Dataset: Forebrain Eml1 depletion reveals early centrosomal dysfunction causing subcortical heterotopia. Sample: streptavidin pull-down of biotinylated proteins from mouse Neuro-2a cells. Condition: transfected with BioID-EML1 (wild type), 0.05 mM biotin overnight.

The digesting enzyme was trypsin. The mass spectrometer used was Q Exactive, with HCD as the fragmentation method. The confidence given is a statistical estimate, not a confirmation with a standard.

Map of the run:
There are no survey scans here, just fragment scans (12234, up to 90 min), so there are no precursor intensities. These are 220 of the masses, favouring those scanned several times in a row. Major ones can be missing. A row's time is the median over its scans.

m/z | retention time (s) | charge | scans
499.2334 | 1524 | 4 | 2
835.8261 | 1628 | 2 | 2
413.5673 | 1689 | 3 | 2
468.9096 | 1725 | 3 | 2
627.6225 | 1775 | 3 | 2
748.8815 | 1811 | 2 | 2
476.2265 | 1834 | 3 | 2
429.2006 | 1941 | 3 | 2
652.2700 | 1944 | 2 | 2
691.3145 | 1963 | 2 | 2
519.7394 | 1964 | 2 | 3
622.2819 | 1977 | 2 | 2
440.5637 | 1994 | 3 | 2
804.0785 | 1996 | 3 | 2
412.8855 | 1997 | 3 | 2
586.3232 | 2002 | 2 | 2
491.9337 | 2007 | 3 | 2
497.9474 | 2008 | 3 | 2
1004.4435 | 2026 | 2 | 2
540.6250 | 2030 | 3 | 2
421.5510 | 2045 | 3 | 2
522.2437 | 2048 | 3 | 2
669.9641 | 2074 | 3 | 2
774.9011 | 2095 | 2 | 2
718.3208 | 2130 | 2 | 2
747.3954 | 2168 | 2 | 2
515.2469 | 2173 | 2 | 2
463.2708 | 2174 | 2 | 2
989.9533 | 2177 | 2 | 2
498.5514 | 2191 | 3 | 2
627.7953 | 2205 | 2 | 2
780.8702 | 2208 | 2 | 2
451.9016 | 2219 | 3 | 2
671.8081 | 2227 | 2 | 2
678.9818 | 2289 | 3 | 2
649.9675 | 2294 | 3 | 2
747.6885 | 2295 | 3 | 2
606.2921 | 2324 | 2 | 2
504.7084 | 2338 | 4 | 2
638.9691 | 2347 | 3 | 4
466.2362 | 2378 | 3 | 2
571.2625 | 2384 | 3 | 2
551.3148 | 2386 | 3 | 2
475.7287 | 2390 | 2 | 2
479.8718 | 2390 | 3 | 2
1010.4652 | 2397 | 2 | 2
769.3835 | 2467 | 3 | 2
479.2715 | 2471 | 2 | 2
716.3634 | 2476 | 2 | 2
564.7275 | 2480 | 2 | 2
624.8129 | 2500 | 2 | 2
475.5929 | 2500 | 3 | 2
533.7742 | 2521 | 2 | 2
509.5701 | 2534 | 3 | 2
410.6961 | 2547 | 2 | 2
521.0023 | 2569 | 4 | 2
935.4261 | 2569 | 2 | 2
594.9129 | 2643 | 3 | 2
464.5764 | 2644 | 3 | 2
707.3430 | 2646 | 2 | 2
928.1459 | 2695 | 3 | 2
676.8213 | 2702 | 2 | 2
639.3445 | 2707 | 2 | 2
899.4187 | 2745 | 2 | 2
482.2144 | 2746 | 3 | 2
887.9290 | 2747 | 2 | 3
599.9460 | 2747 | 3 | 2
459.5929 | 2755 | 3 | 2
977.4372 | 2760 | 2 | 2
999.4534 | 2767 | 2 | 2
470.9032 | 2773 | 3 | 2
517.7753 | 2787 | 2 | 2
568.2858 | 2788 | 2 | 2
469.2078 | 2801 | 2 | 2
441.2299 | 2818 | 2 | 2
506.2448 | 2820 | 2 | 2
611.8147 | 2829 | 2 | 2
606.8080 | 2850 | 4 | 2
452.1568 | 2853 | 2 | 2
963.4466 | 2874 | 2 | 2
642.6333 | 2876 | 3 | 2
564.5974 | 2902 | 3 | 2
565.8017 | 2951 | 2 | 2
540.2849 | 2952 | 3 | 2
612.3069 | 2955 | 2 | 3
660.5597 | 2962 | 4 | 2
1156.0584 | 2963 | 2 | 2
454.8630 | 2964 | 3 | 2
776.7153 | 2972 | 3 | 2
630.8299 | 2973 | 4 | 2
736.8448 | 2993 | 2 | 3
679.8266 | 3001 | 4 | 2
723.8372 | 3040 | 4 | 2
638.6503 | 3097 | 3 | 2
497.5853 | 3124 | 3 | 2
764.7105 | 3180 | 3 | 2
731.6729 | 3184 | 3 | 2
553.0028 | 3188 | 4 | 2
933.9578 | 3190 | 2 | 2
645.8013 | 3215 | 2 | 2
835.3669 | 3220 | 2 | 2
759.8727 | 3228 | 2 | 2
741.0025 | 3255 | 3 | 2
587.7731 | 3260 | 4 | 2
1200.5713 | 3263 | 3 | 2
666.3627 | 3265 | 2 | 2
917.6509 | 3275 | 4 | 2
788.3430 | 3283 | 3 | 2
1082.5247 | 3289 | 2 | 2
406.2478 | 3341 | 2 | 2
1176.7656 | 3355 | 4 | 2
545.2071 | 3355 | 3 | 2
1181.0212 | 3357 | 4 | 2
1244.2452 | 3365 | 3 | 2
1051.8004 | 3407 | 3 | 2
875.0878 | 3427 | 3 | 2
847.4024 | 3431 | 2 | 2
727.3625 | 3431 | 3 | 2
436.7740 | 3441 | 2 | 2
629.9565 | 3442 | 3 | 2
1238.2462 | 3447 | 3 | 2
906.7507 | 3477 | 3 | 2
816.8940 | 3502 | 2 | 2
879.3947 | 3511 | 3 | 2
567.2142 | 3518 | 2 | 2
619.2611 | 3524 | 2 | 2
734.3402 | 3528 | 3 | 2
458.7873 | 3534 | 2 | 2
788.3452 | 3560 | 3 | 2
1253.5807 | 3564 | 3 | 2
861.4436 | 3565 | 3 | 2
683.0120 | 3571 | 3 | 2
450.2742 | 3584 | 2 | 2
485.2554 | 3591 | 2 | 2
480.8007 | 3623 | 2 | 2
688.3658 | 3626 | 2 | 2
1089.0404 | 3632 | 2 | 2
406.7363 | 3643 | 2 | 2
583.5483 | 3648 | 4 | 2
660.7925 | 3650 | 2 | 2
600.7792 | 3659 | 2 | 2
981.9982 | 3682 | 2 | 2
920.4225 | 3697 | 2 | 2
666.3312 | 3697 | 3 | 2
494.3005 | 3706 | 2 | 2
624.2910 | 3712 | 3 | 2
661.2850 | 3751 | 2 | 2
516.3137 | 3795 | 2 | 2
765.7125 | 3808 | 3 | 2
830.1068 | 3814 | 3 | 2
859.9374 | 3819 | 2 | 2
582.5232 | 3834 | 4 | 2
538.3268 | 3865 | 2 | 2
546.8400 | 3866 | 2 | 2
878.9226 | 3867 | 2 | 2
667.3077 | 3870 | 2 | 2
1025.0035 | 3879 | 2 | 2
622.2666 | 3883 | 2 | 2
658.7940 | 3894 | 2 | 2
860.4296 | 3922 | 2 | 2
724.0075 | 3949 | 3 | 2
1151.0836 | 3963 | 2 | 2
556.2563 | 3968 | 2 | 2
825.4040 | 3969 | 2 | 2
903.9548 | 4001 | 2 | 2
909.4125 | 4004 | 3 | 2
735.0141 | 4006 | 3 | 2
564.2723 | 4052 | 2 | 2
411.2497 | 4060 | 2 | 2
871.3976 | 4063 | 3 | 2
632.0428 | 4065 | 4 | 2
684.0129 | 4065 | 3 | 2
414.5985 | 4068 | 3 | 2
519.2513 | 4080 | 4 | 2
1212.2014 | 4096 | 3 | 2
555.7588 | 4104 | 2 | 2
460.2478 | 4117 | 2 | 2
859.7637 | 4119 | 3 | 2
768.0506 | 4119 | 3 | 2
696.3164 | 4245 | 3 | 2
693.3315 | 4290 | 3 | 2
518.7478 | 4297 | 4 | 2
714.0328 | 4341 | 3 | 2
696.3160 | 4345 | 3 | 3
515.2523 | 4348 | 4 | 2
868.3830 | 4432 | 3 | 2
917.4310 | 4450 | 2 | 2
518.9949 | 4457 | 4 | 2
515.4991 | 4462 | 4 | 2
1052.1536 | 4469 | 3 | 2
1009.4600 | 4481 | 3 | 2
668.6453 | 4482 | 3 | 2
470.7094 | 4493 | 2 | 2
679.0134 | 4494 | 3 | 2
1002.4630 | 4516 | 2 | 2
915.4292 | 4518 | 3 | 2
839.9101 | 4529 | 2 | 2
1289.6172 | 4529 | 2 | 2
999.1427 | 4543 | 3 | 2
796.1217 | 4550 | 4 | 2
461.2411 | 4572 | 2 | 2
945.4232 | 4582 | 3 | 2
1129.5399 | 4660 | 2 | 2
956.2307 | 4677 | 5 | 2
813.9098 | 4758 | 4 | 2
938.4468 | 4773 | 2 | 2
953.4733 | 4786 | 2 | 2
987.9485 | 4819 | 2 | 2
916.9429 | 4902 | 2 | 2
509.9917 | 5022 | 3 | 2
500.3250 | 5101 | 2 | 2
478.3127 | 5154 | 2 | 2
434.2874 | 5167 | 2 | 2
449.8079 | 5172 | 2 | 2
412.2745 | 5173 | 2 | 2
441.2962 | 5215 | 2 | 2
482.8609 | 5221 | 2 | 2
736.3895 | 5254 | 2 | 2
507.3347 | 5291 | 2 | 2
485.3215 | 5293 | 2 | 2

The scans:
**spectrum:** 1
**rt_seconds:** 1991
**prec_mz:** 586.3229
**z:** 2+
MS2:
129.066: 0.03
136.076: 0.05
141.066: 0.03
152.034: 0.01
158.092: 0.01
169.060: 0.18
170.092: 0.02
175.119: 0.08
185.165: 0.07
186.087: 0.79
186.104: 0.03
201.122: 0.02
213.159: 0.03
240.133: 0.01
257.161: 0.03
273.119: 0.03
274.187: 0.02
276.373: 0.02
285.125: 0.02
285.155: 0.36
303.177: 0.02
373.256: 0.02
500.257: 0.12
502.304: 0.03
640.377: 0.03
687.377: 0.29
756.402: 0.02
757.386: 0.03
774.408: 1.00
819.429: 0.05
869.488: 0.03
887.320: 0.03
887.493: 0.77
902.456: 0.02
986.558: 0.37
Proposed sequence: GQVISGQEVVR [almost certain]
Fragment matches:
| m/z | ion |
|---|---|
| 774.41 | y7 |
| 186.09 | b2 |
| 887.49 | y8 |
| 986.56 | y9 |
| 285.16 | b3 |
| 687.38 | y6 |
| 169.06 | b2-NH3 |
| 175.12 | y1 |
| 185.17 | int. VI-CO |
| 757.39 | y7-NH3 |
| 257.16 | a3 |
| 213.16 | int. VI |
| 273.12 | int. SGQ |
| 869.49 | y8-H2O |
| 756.40 | y7-H2O |
| 201.12 | int. IS |
| 373.26 | y3 |
| 274.19 | y2 |
| 158.09 | a2 |

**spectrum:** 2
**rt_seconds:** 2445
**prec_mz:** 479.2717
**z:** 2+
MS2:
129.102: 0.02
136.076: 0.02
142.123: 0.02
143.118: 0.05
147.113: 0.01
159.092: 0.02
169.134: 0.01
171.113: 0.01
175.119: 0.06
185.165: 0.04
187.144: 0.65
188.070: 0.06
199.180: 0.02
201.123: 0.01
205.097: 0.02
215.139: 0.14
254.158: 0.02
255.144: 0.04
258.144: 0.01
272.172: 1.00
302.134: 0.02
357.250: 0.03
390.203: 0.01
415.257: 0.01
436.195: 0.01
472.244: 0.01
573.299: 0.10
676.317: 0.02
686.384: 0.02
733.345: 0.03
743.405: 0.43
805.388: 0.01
Proposed sequence: TIGISVDPR [almost certain]
Fragment matches:
| m/z | ion |
|---|---|
| 272.17 | y2 |
| 187.14 | a2 |
| 743.41 | y7 |
| 215.14 | b2 |
| 573.30 | y5 |
| 175.12 | y1 |
| 143.12 | int. IG-CO |
| 255.14 | y2-NH3 |
| 302.13 | int. SVD |
| 258.14 | int. GIS |
| 171.11 | int. IG |
| 201.12 | int. IS |

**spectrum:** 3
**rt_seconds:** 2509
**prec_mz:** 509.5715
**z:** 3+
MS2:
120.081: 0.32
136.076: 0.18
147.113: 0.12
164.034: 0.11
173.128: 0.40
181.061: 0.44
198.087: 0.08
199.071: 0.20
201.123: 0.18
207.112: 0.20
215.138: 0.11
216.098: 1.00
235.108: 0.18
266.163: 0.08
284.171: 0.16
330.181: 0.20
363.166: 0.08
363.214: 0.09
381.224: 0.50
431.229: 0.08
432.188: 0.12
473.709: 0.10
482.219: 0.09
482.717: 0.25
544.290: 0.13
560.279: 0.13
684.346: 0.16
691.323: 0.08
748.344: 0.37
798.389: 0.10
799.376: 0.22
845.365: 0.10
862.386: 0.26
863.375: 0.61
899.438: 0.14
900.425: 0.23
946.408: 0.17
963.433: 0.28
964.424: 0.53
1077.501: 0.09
Proposed sequence: SQFSLTN[Deamidated]GM[Oxidation]YPHK [highly likely]
Fragment matches:
| m/z | ion |
|---|---|
| 216.10 | b2 |
| 863.38 | y7 |
| 964.42 | y8 |
| 381.22 | y3 |
| 173.13 | int. SL-CO |
| 748.34 | y6 |
| 120.08 | immonium F |
| 482.72 | y8++ |
| 900.43 | y8-CH4SO |
| 799.38 | y7-CH4SO |
| 207.11 | int. FS-CO |
| 199.07 | b2-NH3 |
| 235.11 | int. FS |
| 136.08 | immonium Y |
| 201.12 | int. SL |
| 946.41 | y8-H2O |
| 284.17 | y2 |
| 684.35 | y6-CH4SO |
| 544.29 | y4 |
| 432.19 | y7++ |
| 147.11 | y1 |
| 215.14 | int. LT |
| 473.71 | y8-H2O++ |
| 1077.50 | y9 |
| 363.21 | y3-H2O |
| 363.17 | b3 |
| 198.09 | b2-H2O |
| 266.16 | y2-H2O |
| 691.32 | y5 |

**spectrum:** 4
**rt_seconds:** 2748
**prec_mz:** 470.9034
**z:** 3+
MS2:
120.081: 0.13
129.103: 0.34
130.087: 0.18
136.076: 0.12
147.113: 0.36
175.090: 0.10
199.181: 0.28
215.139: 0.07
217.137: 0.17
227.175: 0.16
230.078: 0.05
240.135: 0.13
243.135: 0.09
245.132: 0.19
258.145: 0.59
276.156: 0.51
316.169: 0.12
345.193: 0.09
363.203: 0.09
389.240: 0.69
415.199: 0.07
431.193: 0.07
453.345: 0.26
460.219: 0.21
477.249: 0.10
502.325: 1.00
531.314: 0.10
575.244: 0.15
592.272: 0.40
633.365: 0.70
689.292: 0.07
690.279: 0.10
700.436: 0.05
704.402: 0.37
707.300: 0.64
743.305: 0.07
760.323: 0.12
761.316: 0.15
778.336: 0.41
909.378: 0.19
Proposed sequence: KSFNDDAMLIEK [almost certain]
Fragment matches:
| m/z | ion |
|---|---|
| 502.33 | y4 |
| 633.37 | y5 |
| 389.24 | y3 |
| 707.30 | b6 |
| 258.15 | y2-H2O |
| 276.16 | y2 |
| 778.34 | b7 |
| 592.27 | b5 |
| 704.40 | y6 |
| 147.11 | y1 |
| 129.10 | y1-H2O |
| 199.18 | int. LI-CO |
| 460.22 | b4-NH3 |
| 909.38 | b8 |
| 245.13 | int. ML |
| 130.09 | y1-NH3 |
| 217.14 | int. ML-CO |
| 227.18 | int. LI |
| 575.24 | b5-NH3 |
| 761.32 | b7-NH3 |
| 120.08 | immonium F |
| 760.32 | b7-H2O |
| 316.17 | int. AML |
| 477.25 | b4 |
| 690.28 | b6-NH3 |
| 363.20 | b3 |
| 345.19 | b3-H2O |
| 243.14 | int. IE |
| 215.14 | int. IE-CO |
| 689.29 | b6-H2O |
| 230.08 | int. ND |

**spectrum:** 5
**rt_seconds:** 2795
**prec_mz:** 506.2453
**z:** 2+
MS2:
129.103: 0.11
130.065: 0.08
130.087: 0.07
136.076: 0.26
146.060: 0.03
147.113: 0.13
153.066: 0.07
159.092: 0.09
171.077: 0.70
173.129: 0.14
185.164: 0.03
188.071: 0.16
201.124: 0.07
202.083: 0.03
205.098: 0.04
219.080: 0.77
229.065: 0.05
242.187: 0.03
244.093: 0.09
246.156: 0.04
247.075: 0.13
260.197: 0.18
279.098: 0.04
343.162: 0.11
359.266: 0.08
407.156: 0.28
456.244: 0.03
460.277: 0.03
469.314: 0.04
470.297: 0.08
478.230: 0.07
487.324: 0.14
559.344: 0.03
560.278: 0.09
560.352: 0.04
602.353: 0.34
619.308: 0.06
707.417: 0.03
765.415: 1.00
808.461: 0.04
Proposed sequence: DMYDQVLK [almost certain]
Fragment matches:
| m/z | ion |
|---|---|
| 765.42 | y6 |
| 219.08 | a2 |
| 602.35 | y5 |
| 407.16 | int. YDQ |
| 136.08 | immonium Y |
| 260.20 | y2 |
| 487.32 | y4 |
| 147.11 | y1 |
| 247.08 | b2 |
| 343.16 | int. DQV |
| 129.10 | y1-H2O |
| 244.09 | int. DQ |
| 470.30 | y4-NH3 |
| 359.27 | y3 |
| 130.09 | y1-NH3 |
| 229.07 | b2-H2O |
| 279.10 | int. YD |
| 469.31 | y4-H2O |
| 456.24 | int. DQVL |
| 242.19 | y2-H2O |

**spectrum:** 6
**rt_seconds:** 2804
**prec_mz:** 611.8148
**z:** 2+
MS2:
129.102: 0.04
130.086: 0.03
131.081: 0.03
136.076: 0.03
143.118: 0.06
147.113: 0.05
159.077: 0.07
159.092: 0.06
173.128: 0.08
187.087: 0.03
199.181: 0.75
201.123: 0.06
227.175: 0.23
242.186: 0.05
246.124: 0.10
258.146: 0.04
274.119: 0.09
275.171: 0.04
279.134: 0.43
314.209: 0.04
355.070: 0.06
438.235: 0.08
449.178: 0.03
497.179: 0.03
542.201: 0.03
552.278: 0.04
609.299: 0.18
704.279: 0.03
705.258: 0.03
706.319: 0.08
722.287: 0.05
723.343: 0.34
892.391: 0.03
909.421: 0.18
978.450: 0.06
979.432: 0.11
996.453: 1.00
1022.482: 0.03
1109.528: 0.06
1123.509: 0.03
Proposed sequence: LISWNGNYQK [almost certain]
Fragment matches:
| m/z | ion |
|---|---|
| 996.45 | y8 |
| 199.18 | a2 |
| 723.34 | y6 |
| 227.18 | b2 |
| 909.42 | y7 |
| 609.30 | y5 |
| 979.43 | y8-NH3 |
| 246.12 | int. SW-CO |
| 274.12 | int. SW |
| 706.32 | y6-NH3 |
| 173.13 | int. IS-CO |
| 438.24 | y3 |
| 159.09 | immonium W |
| 201.12 | int. IS |
| 978.45 | y8-H2O |
| 1109.53 | y9 |
| 147.11 | y1 |
| 552.28 | y4 |
| 258.15 | y2-NH3 |
| 314.21 | b3 |
| 129.10 | y1-H2O |
| 275.17 | y2 |
| 130.09 | y1-NH3 |
| 136.08 | immonium Y |
| 892.39 | y7-NH3 |
| 449.18 | int. NGNY |

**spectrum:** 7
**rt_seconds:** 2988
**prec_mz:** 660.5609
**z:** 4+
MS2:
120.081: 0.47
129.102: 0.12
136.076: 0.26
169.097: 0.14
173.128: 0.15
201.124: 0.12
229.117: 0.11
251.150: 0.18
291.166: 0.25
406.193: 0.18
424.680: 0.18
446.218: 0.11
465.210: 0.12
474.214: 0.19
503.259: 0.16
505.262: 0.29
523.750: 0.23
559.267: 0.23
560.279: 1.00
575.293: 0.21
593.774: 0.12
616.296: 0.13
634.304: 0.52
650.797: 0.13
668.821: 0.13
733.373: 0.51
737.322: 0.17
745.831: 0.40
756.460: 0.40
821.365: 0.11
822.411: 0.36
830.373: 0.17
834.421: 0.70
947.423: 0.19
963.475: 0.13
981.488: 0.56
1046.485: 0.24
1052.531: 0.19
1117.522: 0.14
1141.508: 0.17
Proposed sequence: LHDEDHTVVASNN[Deamidated]GPAFTVEVDGSK [more likely than not] / LHDEDHTVVASN[Deamidated]NGPAFTVEVDGSK [less likely]
Fragment matches for the first candidate:
| m/z | ion |
|---|---|
| 834.42 | y8 |
| 981.49 | y9 |
| 634.30 | y6 |
| 733.37 | y7 |
| 120.08 | immonium F |
| 745.83 | b14++ |
| 505.26 | y5 |
| 291.17 | y3 |
| 1046.49 | b9 |
| 523.75 | b9++ |
| 559.27 | b10++ |
| 575.29 | y11++ |
| 1052.53 | y10 |
| 474.21 | b8++ |
| 947.42 | b8 |
| 251.15 | b2 |
| 424.68 | b7++ |
| 406.19 | y4 |
| 737.32 | b14-NH3++ |
| 173.13 | int. TV-CO |
| 169.10 | int. PA |
| 1117.52 | b10 |
| 963.48 | y9-H2O |
| 616.30 | y6-H2O |
| 650.80 | b12-H2O++ |
| 593.77 | b11-H2O++ |
| 129.10 | y1-H2O |
| 201.12 | int. TV |
| 465.21 | b8-H2O++ |
| 229.12 | int. VE |
| 821.37 | b16-NH3++ |

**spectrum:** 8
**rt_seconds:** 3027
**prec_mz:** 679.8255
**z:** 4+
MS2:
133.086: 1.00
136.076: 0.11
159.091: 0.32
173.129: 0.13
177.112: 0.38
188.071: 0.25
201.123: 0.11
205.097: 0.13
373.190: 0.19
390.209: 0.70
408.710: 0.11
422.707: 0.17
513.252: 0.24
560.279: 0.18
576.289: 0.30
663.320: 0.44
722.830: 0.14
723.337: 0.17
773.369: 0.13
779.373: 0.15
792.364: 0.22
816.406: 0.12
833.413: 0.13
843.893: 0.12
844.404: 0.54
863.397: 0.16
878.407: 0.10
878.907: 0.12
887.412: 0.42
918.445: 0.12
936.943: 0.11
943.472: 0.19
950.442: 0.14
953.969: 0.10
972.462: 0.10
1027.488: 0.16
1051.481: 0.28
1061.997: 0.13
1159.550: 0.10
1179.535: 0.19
Proposed sequence: NNRQPYAVSELAGHQTSAESWGTGR [almost certain]
Fragment matches:
| m/z | ion |
|---|---|
| 390.21 | y4 |
| 844.40 | b7 |
| 663.32 | y6 |
| 887.41 | y17++ |
| 159.09 | immonium W |
| 576.29 | y5 |
| 1051.48 | y10 |
| 513.25 | b4 |
| 792.36 | y7 |
| 943.47 | b8 |
| 1179.54 | y11 |
| 723.34 | y14++ isotope |
| 422.71 | b7++ |
| 1027.49 | b19++ |
| 863.40 | y8 |
| 779.37 | y15++ |
| 722.83 | y14++ |
| 773.37 | b6 |
| 1062.00 | b20-H2O++ |
| 833.41 | b15++ |
| 843.89 | y16++ |
| 918.45 | b17-H2O++ |
| 816.41 | a7 |
| 878.91 | y17-H2O++ isotope |
| 136.08 | immonium Y |
| 936.94 | y18++ |
| 1159.55 | b10 |
| 972.46 | y19++ |
| 878.41 | y17-H2O++ |
| 953.97 | b18-H2O++ |

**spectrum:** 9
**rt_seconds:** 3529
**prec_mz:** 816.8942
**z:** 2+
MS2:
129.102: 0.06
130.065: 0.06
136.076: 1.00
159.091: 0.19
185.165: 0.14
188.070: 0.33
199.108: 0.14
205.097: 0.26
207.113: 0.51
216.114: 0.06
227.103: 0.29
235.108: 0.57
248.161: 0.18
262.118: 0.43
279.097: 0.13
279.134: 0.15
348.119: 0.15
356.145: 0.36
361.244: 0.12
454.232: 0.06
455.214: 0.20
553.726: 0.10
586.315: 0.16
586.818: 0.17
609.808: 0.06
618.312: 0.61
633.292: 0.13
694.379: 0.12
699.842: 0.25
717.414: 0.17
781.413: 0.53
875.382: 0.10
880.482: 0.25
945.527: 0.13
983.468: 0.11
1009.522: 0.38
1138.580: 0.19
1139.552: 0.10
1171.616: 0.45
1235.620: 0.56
Proposed sequence: SFYPEEVSSM[Oxidation]VLTK [almost certain]
Fragment matches:
| m/z | ion |
|---|---|
| 136.08 | immonium Y |
| 618.31 | y11++ |
| 235.11 | b2 |
| 1235.62 | y11 |
| 781.41 | y7 |
| 207.11 | a2 |
| 1171.62 | y11-CH4SO |
| 1009.52 | y9 |
| 356.15 | int. PEE |
| 227.10 | int. PE |
| 699.84 | y12++ |
| 880.48 | y8 |
| 455.21 | int. PEEV |
| 1138.58 | y10 |
| 248.16 | y2 |
| 586.82 | y11-CH4SO++ isotope |
| 717.41 | y7-CH4SO |
| 586.32 | y11-CH4SO++ |
| 199.11 | int. PE-CO |
| 945.53 | y9-CH4SO |
| 694.38 | y6 |
| 361.24 | y3 |
| 609.81 | y11-NH3++ |
| 129.10 | y1-H2O |

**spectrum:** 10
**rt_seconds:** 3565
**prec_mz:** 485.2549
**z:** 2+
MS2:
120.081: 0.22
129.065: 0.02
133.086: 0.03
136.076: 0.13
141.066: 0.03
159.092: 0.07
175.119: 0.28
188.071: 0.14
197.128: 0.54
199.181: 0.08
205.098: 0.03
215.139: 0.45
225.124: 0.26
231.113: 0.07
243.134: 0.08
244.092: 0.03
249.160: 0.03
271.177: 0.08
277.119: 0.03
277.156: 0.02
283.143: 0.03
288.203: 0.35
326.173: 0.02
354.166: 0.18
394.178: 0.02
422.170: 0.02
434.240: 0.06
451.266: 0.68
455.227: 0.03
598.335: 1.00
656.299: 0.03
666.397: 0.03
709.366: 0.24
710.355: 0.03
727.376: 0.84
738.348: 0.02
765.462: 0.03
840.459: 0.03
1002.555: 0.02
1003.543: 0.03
Proposed sequence: ELEFYLR [almost certain]
Fragment matches:
| m/z | ion |
|---|---|
| 598.34 | y4 |
| 727.38 | y5 |
| 451.27 | y3 |
| 215.14 | a2 |
| 288.20 | y2 |
| 175.12 | y1 |
| 225.12 | b2-H2O |
| 709.37 | y5-H2O |
| 120.08 | immonium F |
| 354.17 | b3-H2O |
| 136.08 | immonium Y |
| 271.18 | y2-NH3 |
| 243.13 | b2 |
| 434.24 | y3-NH3 |
| 710.36 | y5-NH3 |
| 277.12 | int. EF |
| 840.46 | y6 |
| 249.16 | int. YL-CO |
| 277.16 | int. YL |

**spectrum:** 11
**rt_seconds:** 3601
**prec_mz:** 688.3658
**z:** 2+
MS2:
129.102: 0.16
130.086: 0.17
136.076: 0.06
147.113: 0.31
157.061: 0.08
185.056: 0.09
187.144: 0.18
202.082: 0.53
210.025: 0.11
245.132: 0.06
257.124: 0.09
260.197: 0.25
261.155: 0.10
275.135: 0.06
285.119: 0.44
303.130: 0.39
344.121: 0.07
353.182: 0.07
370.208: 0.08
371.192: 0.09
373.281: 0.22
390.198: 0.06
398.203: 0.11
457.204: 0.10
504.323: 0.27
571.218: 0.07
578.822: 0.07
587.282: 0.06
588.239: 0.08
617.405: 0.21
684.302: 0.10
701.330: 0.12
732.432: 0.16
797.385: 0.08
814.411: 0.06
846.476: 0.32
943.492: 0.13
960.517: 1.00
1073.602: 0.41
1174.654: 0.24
Proposed sequence: SNTLNNDIMLIK [almost certain]
Fragment matches:
| m/z | ion |
|---|---|
| 960.52 | y8 |
| 202.08 | b2 |
| 285.12 | b3-H2O |
| 1073.60 | y9 |
| 303.13 | b3 |
| 846.48 | y7 |
| 147.11 | y1 |
| 504.32 | y4 |
| 260.20 | y2 |
| 1174.65 | y10 |
| 373.28 | y3 |
| 617.41 | y5 |
| 130.09 | y1-NH3 |
| 732.43 | y6 |
| 129.10 | y1-H2O |
| 943.49 | y8-NH3 |
| 398.20 | b4-H2O |
| 457.20 | int. LNND |
| 185.06 | b2-NH3 |
| 344.12 | int. NND |
| 578.82 | y10-H2O++ |
| 275.14 | a3 |
| 245.13 | int. IM |

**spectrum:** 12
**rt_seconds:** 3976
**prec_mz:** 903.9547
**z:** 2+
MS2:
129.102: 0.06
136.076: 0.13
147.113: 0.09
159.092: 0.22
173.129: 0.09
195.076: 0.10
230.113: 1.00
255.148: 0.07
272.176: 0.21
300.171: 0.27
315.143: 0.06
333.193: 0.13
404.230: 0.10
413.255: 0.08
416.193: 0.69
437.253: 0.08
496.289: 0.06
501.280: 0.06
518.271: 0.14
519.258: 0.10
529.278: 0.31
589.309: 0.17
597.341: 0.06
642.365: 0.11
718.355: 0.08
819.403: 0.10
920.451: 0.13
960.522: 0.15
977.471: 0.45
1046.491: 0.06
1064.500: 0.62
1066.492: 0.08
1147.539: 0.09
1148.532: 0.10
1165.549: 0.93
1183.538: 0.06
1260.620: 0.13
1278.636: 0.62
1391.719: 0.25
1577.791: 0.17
Proposed sequence: TQWLLTSGTTEANAWK [almost certain]
Fragment matches:
| m/z | ion |
|---|---|
| 230.11 | b2 |
| 1165.55 | y11 |
| 416.19 | b3 |
| 1064.50 | y10 |
| 1278.64 | y12 |
| 977.47 | y9 |
| 529.28 | b4 |
| 300.17 | int. WL |
| 1391.72 | y13 |
| 159.09 | immonium W |
| 272.18 | int. WL-CO |
| 589.31 | y5 |
| 1577.79 | y14 |
| 518.27 | y4 |
| 920.45 | y8 |
| 333.19 | y2 |
| 1260.62 | y12-H2O |
| 642.37 | b5 |
| 404.23 | y3 |
| 819.40 | y7 |
| 1148.53 | y11-NH3 |
| 147.11 | y1 |
| 1147.54 | y11-H2O |
| 413.26 | int. WLL |
| 718.36 | y6 |
| 129.10 | y1-H2O |
| 501.28 | a4 |
| 315.14 | int. QW |
| 1046.49 | y10-H2O |

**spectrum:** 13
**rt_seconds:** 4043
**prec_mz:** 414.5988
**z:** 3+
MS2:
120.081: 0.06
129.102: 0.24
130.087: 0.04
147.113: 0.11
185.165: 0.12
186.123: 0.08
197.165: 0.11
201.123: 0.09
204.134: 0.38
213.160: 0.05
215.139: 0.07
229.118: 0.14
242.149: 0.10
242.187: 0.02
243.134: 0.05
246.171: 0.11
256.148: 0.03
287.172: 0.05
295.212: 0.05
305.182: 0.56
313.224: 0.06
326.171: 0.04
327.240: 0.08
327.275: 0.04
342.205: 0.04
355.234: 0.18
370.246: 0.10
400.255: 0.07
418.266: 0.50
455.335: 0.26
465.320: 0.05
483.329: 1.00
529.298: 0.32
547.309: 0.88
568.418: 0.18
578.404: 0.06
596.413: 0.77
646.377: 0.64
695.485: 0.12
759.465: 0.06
Proposed sequence: KLAGILVELTGK [almost certain]
Fragment matches:
| m/z | ion |
|---|---|
| 483.33 | b5 |
| 547.31 | y5 |
| 596.41 | b6 |
| 646.38 | y6 |
| 305.18 | y3 |
| 418.27 | y4 |
| 204.13 | y2 |
| 529.30 | y5-H2O |
| 455.34 | a5 |
| 129.10 | y1-H2O |
| 355.23 | int. LAGI |
| 568.42 | a6 |
| 229.12 | int. VE |
| 185.17 | int. LV-CO |
| 695.49 | b7 |
| 147.11 | y1 |
| 370.25 | b4 |
| 242.15 | int. LAG |
| 201.12 | y4-NH3++ |
| 186.12 | y2-H2O |
| 215.14 | int. LT |
| 400.26 | y4-H2O |
| 759.47 | y7 |
| 578.40 | b6-H2O |
| 313.22 | b3 |
| 213.16 | int. LV |
| 287.17 | y3-H2O |
| 295.21 | b3-H2O |
| 465.32 | b5-H2O |
| 243.13 | int. EL |
| 130.09 | y1-NH3 |
| 342.21 | int. LVE |
| 242.19 | b2 |

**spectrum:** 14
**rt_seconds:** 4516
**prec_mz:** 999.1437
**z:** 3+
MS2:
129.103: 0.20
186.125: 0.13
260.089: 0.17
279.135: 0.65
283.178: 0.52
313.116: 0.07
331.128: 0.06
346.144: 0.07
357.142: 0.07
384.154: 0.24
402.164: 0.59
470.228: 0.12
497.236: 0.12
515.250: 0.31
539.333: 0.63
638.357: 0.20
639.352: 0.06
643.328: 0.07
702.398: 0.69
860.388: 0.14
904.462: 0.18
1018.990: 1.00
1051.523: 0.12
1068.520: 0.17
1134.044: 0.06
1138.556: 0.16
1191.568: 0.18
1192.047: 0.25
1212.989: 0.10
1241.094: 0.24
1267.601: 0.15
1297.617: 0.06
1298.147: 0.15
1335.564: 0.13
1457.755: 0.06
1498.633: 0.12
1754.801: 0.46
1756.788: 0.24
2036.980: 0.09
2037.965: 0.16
Proposed sequence: SGDAAIVDMVPGKPMC[Carbamidomethyl]VESFSDYPPLGR [highly likely]
Fragment matches:
| m/z | ion |
|---|---|
| 1018.99 | y18++ |
| 702.40 | y6 |
| 539.33 | y5 |
| 402.16 | b5 |
| 283.18 | int. PGK |
| 1754.80 | y15 |
| 515.25 | b6 |
| 384.15 | b5-H2O |
| 1241.09 | y22++ |
| 904.46 | y8 |
| 1191.57 | y21++ |
| 260.09 | b3 |
| 1068.52 | y19++ |
| 1138.56 | y10 |
| 1267.60 | y11 |
| 860.39 | b9 |
| 186.13 | int. GK |
| 1051.52 | y9 |
| 497.24 | b6-H2O |
| 2036.98 | y18 |
| 313.12 | b4-H2O |
| 346.14 | int. VDM |
| 1134.04 | y20++ |
| 331.13 | b4 |

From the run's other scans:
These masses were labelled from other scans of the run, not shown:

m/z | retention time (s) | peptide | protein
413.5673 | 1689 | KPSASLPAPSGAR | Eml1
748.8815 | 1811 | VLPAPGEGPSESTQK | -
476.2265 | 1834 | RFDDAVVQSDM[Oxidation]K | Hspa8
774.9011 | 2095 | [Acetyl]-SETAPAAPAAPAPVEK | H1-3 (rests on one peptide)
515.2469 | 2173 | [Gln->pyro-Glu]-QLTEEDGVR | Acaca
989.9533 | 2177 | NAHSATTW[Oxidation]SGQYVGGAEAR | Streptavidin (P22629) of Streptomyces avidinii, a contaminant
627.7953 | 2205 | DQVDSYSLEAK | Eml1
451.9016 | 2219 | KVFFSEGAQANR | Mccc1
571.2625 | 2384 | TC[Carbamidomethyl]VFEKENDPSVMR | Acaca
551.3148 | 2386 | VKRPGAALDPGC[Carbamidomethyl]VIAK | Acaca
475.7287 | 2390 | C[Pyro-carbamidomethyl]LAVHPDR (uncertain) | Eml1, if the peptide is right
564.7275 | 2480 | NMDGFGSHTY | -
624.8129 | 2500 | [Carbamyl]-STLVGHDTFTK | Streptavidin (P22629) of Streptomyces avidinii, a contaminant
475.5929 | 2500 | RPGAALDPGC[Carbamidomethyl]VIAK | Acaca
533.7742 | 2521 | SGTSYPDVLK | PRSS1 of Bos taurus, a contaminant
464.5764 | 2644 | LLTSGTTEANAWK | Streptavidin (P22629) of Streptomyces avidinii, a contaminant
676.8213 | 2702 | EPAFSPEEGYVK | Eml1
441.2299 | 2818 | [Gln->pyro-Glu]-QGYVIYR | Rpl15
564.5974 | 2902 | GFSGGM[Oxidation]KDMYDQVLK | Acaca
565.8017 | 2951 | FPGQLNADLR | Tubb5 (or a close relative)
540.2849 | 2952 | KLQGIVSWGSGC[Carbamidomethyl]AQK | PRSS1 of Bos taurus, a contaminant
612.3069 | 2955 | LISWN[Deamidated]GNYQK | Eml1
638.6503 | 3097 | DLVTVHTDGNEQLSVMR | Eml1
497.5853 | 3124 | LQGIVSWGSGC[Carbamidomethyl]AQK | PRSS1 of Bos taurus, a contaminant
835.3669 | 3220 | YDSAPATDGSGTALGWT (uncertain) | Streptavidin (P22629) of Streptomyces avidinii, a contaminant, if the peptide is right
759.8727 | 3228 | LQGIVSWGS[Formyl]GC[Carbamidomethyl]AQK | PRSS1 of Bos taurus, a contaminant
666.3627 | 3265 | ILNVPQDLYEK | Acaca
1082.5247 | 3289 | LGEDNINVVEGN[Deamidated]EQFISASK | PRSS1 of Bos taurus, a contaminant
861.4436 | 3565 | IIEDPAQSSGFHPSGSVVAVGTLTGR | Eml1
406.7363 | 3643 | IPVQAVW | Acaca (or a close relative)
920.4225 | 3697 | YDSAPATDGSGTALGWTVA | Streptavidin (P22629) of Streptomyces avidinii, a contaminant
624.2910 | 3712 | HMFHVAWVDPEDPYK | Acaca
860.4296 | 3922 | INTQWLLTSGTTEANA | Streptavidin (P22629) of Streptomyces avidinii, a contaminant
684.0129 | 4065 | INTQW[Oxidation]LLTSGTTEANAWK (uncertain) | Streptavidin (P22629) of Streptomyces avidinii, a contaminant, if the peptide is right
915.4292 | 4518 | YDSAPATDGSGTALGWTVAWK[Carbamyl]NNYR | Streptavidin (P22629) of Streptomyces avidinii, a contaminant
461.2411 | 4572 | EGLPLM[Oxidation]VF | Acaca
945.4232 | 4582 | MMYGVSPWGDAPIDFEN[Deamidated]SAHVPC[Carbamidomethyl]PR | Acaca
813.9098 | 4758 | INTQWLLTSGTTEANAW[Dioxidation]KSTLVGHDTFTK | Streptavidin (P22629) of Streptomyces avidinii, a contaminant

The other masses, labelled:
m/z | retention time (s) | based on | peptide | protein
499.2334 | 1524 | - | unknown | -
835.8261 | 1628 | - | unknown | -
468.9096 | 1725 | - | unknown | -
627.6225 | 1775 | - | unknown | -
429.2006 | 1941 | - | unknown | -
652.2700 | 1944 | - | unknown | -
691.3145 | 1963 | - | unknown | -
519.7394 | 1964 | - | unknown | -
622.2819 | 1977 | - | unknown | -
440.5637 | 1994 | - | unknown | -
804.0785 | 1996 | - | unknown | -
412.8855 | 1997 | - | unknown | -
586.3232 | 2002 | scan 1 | GQVISGQEVVR | Ppig
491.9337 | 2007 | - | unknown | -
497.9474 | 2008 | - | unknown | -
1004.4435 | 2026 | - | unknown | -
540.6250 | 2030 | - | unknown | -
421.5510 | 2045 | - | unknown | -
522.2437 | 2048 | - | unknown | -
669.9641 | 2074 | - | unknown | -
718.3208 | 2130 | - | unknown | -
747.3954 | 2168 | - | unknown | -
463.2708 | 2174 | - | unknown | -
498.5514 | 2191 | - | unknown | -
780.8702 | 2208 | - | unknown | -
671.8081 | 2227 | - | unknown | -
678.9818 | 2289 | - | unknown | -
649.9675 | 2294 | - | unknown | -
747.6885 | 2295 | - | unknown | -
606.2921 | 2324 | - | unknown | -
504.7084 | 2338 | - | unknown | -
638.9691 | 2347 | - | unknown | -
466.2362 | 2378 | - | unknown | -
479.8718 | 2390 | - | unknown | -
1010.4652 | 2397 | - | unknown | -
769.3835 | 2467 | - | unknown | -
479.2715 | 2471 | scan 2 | TIGISVDPR | Rpl13
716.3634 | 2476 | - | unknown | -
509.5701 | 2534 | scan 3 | SQFSLTN[Deamidated]GM[Oxidation]YPHK | Rpl6
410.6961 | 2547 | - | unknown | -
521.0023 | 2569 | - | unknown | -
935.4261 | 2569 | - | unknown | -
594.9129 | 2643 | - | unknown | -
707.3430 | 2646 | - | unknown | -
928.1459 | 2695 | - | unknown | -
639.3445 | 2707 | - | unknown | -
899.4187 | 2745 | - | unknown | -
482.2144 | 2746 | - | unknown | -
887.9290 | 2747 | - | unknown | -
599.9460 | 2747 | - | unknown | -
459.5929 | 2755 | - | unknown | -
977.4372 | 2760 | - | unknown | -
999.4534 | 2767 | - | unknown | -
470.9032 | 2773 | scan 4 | KSFNDDAMLIEK | Mccc1
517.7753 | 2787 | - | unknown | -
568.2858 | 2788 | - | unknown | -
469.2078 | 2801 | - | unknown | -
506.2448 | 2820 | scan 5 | DMYDQVLK | Acaca
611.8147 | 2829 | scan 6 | LISWNGNYQK | Eml1
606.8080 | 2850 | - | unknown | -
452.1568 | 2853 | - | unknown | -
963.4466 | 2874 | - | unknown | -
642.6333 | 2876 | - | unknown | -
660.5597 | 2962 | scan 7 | LHDEDHTVVASNN[Deamidated]GPAFTVEVDGSK (site uncertain) | Pcca
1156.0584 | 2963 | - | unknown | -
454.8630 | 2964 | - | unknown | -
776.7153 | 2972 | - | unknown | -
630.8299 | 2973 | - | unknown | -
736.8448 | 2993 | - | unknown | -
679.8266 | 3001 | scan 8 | NNRQPYAVSELAGHQTSAESWGTGR | Rpl4
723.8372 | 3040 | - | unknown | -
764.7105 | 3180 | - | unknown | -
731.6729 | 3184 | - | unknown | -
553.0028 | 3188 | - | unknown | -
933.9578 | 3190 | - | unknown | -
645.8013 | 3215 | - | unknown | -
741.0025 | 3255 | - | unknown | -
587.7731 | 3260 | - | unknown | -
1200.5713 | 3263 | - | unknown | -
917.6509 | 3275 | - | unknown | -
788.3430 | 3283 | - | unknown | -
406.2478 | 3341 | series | probably a PEG-type polymer or detergent, in a series 44.026 Da apart in neutral mass | -
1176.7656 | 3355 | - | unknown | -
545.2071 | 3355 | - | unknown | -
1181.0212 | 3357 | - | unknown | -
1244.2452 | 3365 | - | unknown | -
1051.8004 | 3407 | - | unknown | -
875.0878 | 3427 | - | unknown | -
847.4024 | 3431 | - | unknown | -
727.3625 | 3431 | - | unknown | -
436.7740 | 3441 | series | probably a PEG-type polymer or detergent, in a series 44.026 Da apart in neutral mass | -
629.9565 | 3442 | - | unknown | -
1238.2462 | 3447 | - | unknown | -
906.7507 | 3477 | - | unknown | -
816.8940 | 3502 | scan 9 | SFYPEEVSSM[Oxidation]VLTK | Hspa8
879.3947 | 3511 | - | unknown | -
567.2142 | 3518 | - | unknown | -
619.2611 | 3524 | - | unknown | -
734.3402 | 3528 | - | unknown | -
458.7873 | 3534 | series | probably a PEG-type polymer or detergent, in a series 44.026 Da apart in neutral mass | -
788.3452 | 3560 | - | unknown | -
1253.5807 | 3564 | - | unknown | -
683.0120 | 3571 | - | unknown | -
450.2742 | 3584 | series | probably a PEG-type polymer or detergent, in a series 44.026 Da apart in neutral mass | -
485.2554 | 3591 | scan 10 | ELEFYLR | Rps8
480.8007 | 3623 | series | probably a PEG-type polymer or detergent, in a series 44.026 Da apart in neutral mass | -
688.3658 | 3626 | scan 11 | SNTLNNDIMLIK | PRSS1 of Bos taurus, a contaminant
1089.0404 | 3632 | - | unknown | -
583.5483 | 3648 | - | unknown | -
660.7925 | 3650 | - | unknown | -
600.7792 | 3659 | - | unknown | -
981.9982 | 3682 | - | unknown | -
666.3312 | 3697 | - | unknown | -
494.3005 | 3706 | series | probably a PEG-type polymer or detergent, in a series 44.026 Da apart in neutral mass | -
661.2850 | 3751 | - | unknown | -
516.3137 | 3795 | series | probably a PEG-type polymer or detergent, in a series 44.026 Da apart in neutral mass | -
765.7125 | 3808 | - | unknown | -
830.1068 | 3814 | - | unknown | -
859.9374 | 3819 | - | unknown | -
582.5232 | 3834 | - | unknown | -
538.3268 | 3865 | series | probably a PEG-type polymer or detergent, in a series 44.026 Da apart in neutral mass | -
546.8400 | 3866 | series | probably a PEG-type polymer or detergent, in a series 44.026 Da apart in neutral mass | -
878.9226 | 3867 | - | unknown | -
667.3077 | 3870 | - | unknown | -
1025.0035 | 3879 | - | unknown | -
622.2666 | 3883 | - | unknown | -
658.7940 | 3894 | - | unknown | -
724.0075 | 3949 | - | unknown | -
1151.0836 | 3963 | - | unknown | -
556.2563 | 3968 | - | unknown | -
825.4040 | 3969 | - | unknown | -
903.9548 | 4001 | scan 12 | TQWLLTSGTTEANAWK | Streptavidin (P22629) of Streptomyces avidinii, a contaminant
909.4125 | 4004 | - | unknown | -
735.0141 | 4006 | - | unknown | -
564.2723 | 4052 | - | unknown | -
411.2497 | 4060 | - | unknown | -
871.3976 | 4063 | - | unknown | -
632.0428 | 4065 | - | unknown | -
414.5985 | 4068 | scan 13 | KLAGILVELTGK | birA of Escherichia coli, a contaminant
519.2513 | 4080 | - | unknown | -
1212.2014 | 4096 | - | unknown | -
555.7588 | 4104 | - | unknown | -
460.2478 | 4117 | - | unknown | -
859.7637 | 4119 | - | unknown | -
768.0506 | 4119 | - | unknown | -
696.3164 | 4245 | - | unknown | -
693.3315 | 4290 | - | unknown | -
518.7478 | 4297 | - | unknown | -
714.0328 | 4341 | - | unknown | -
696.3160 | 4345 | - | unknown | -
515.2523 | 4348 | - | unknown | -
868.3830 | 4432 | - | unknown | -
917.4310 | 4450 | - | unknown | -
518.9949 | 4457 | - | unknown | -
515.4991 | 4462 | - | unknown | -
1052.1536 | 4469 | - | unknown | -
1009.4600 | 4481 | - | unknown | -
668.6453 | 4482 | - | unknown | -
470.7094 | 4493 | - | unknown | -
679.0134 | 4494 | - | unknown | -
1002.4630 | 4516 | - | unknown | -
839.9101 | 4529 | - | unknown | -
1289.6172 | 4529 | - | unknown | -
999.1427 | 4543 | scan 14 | SGDAAIVDMVPGKPMC[Carbamidomethyl]VESFSDYPPLGR | Eef1a1
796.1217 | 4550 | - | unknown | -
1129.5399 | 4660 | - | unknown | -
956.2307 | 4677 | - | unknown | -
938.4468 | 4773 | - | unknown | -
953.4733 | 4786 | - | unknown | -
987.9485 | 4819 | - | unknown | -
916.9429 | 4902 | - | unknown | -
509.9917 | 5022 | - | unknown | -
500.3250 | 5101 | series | probably a PEG-type polymer or detergent, in a series 44.026 Da apart in neutral mass | -
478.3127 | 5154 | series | probably a PEG-type polymer or detergent, in a series 44.026 Da apart in neutral mass | -
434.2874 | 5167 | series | probably a PEG-type polymer or detergent, in a series 44.026 Da apart in neutral mass | -
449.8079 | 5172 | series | probably a PEG-type polymer or detergent, in a series 44.026 Da apart in neutral mass | -
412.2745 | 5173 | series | probably a PEG-type polymer or detergent, in a series 44.026 Da apart in neutral mass | -
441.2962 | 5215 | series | probably a PEG-type polymer or detergent, in a series 44.026 Da apart in neutral mass | -
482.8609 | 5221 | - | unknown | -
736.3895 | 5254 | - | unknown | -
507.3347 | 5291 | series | probably a PEG-type polymer or detergent, in a series 44.026 Da apart in neutral mass | -
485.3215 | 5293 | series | probably a PEG-type polymer or detergent, in a series 44.026 Da apart in neutral mass | -

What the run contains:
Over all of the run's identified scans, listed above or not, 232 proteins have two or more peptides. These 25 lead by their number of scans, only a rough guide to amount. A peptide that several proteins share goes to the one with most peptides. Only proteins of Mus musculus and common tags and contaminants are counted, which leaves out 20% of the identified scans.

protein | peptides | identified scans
Streptavidin (P22629, Streptomyces avidinii), a common contaminant | 78 | 617
Serine protease 1 (PRSS1, P00760, Bos taurus), a common contaminant | 80 | 332
Acetyl-CoA carboxylase 1 (Acaca, Q5SWU9) | 148 | 241
Pyruvate carboxylase, mitochondrial (Pc, Q05920) | 76 | 131
Echinoderm microtubule-associated protein-like 1 (Eml1, Q05BC3) | 64 | 117
Keratin, type II cytoskeletal 1 (KRT1, P04264, Homo sapiens), a common contaminant | 51 | 99
Propionyl-CoA carboxylase alpha chain, mitochondrial (Pcca, Q91ZA3) | 52 | 80
Bifunctional ligase/repressor BirA (birA, P06709, Escherichia coli), a common contaminant | 39 | 80
Methylcrotonoyl-CoA carboxylase subunit alpha, mitochondrial (Mccc1, Q99MR8) | 45 | 72
Keratin, type I cytoskeletal 10 (KRT10, P13645, Homo sapiens), a common contaminant | 34 | 66
Keratin, type II cytoskeletal 2 epidermal (KRT2, P35908, Homo sapiens), a common contaminant | 36 | 55
Keratin, type I cytoskeletal 9 (KRT9, P35527, Homo sapiens), a common contaminant | 27 | 47
Heat shock cognate 71 kDa protein (Hspa8, P63017) | 27 | 44
Large ribosomal subunit protein eL6 (Rpl6, P47911) | 17 | 37
Large ribosomal subunit protein uL4 (Rpl4, Q9D8E6) | 23 | 31
Large ribosomal subunit protein uL30 (Rpl7, P14148) | 20 | 31
Heterogeneous nuclear ribonucleoprotein U (Hnrnpu, Q8VEK3) | 22 | 27
Putative gag-pol protein (gag-pol, Q1W5W7) | 23 | 26
Myb-binding protein 1A (Mybbp1a, Q7TPV4) | 22 | 24
Heat shock protein HSP 90-beta (Hsp90ab1, P11499) | 21 | 24
Keratin, type II cytoskeletal 5 (KRT5, P13647, Homo sapiens), a common contaminant | 21 | 24
Echinoderm microtubule-associated protein-like 4 (Eml4, Q3UMY5) | 20 | 24
Albumin (ALB, P02769, Bos taurus), a common contaminant | 20 | 23
Histone H1.2 (H1-2, P15864) | 11 | 23
Large ribosomal subunit protein eL15 (Rpl15, Q9CZM2) | 12 | 21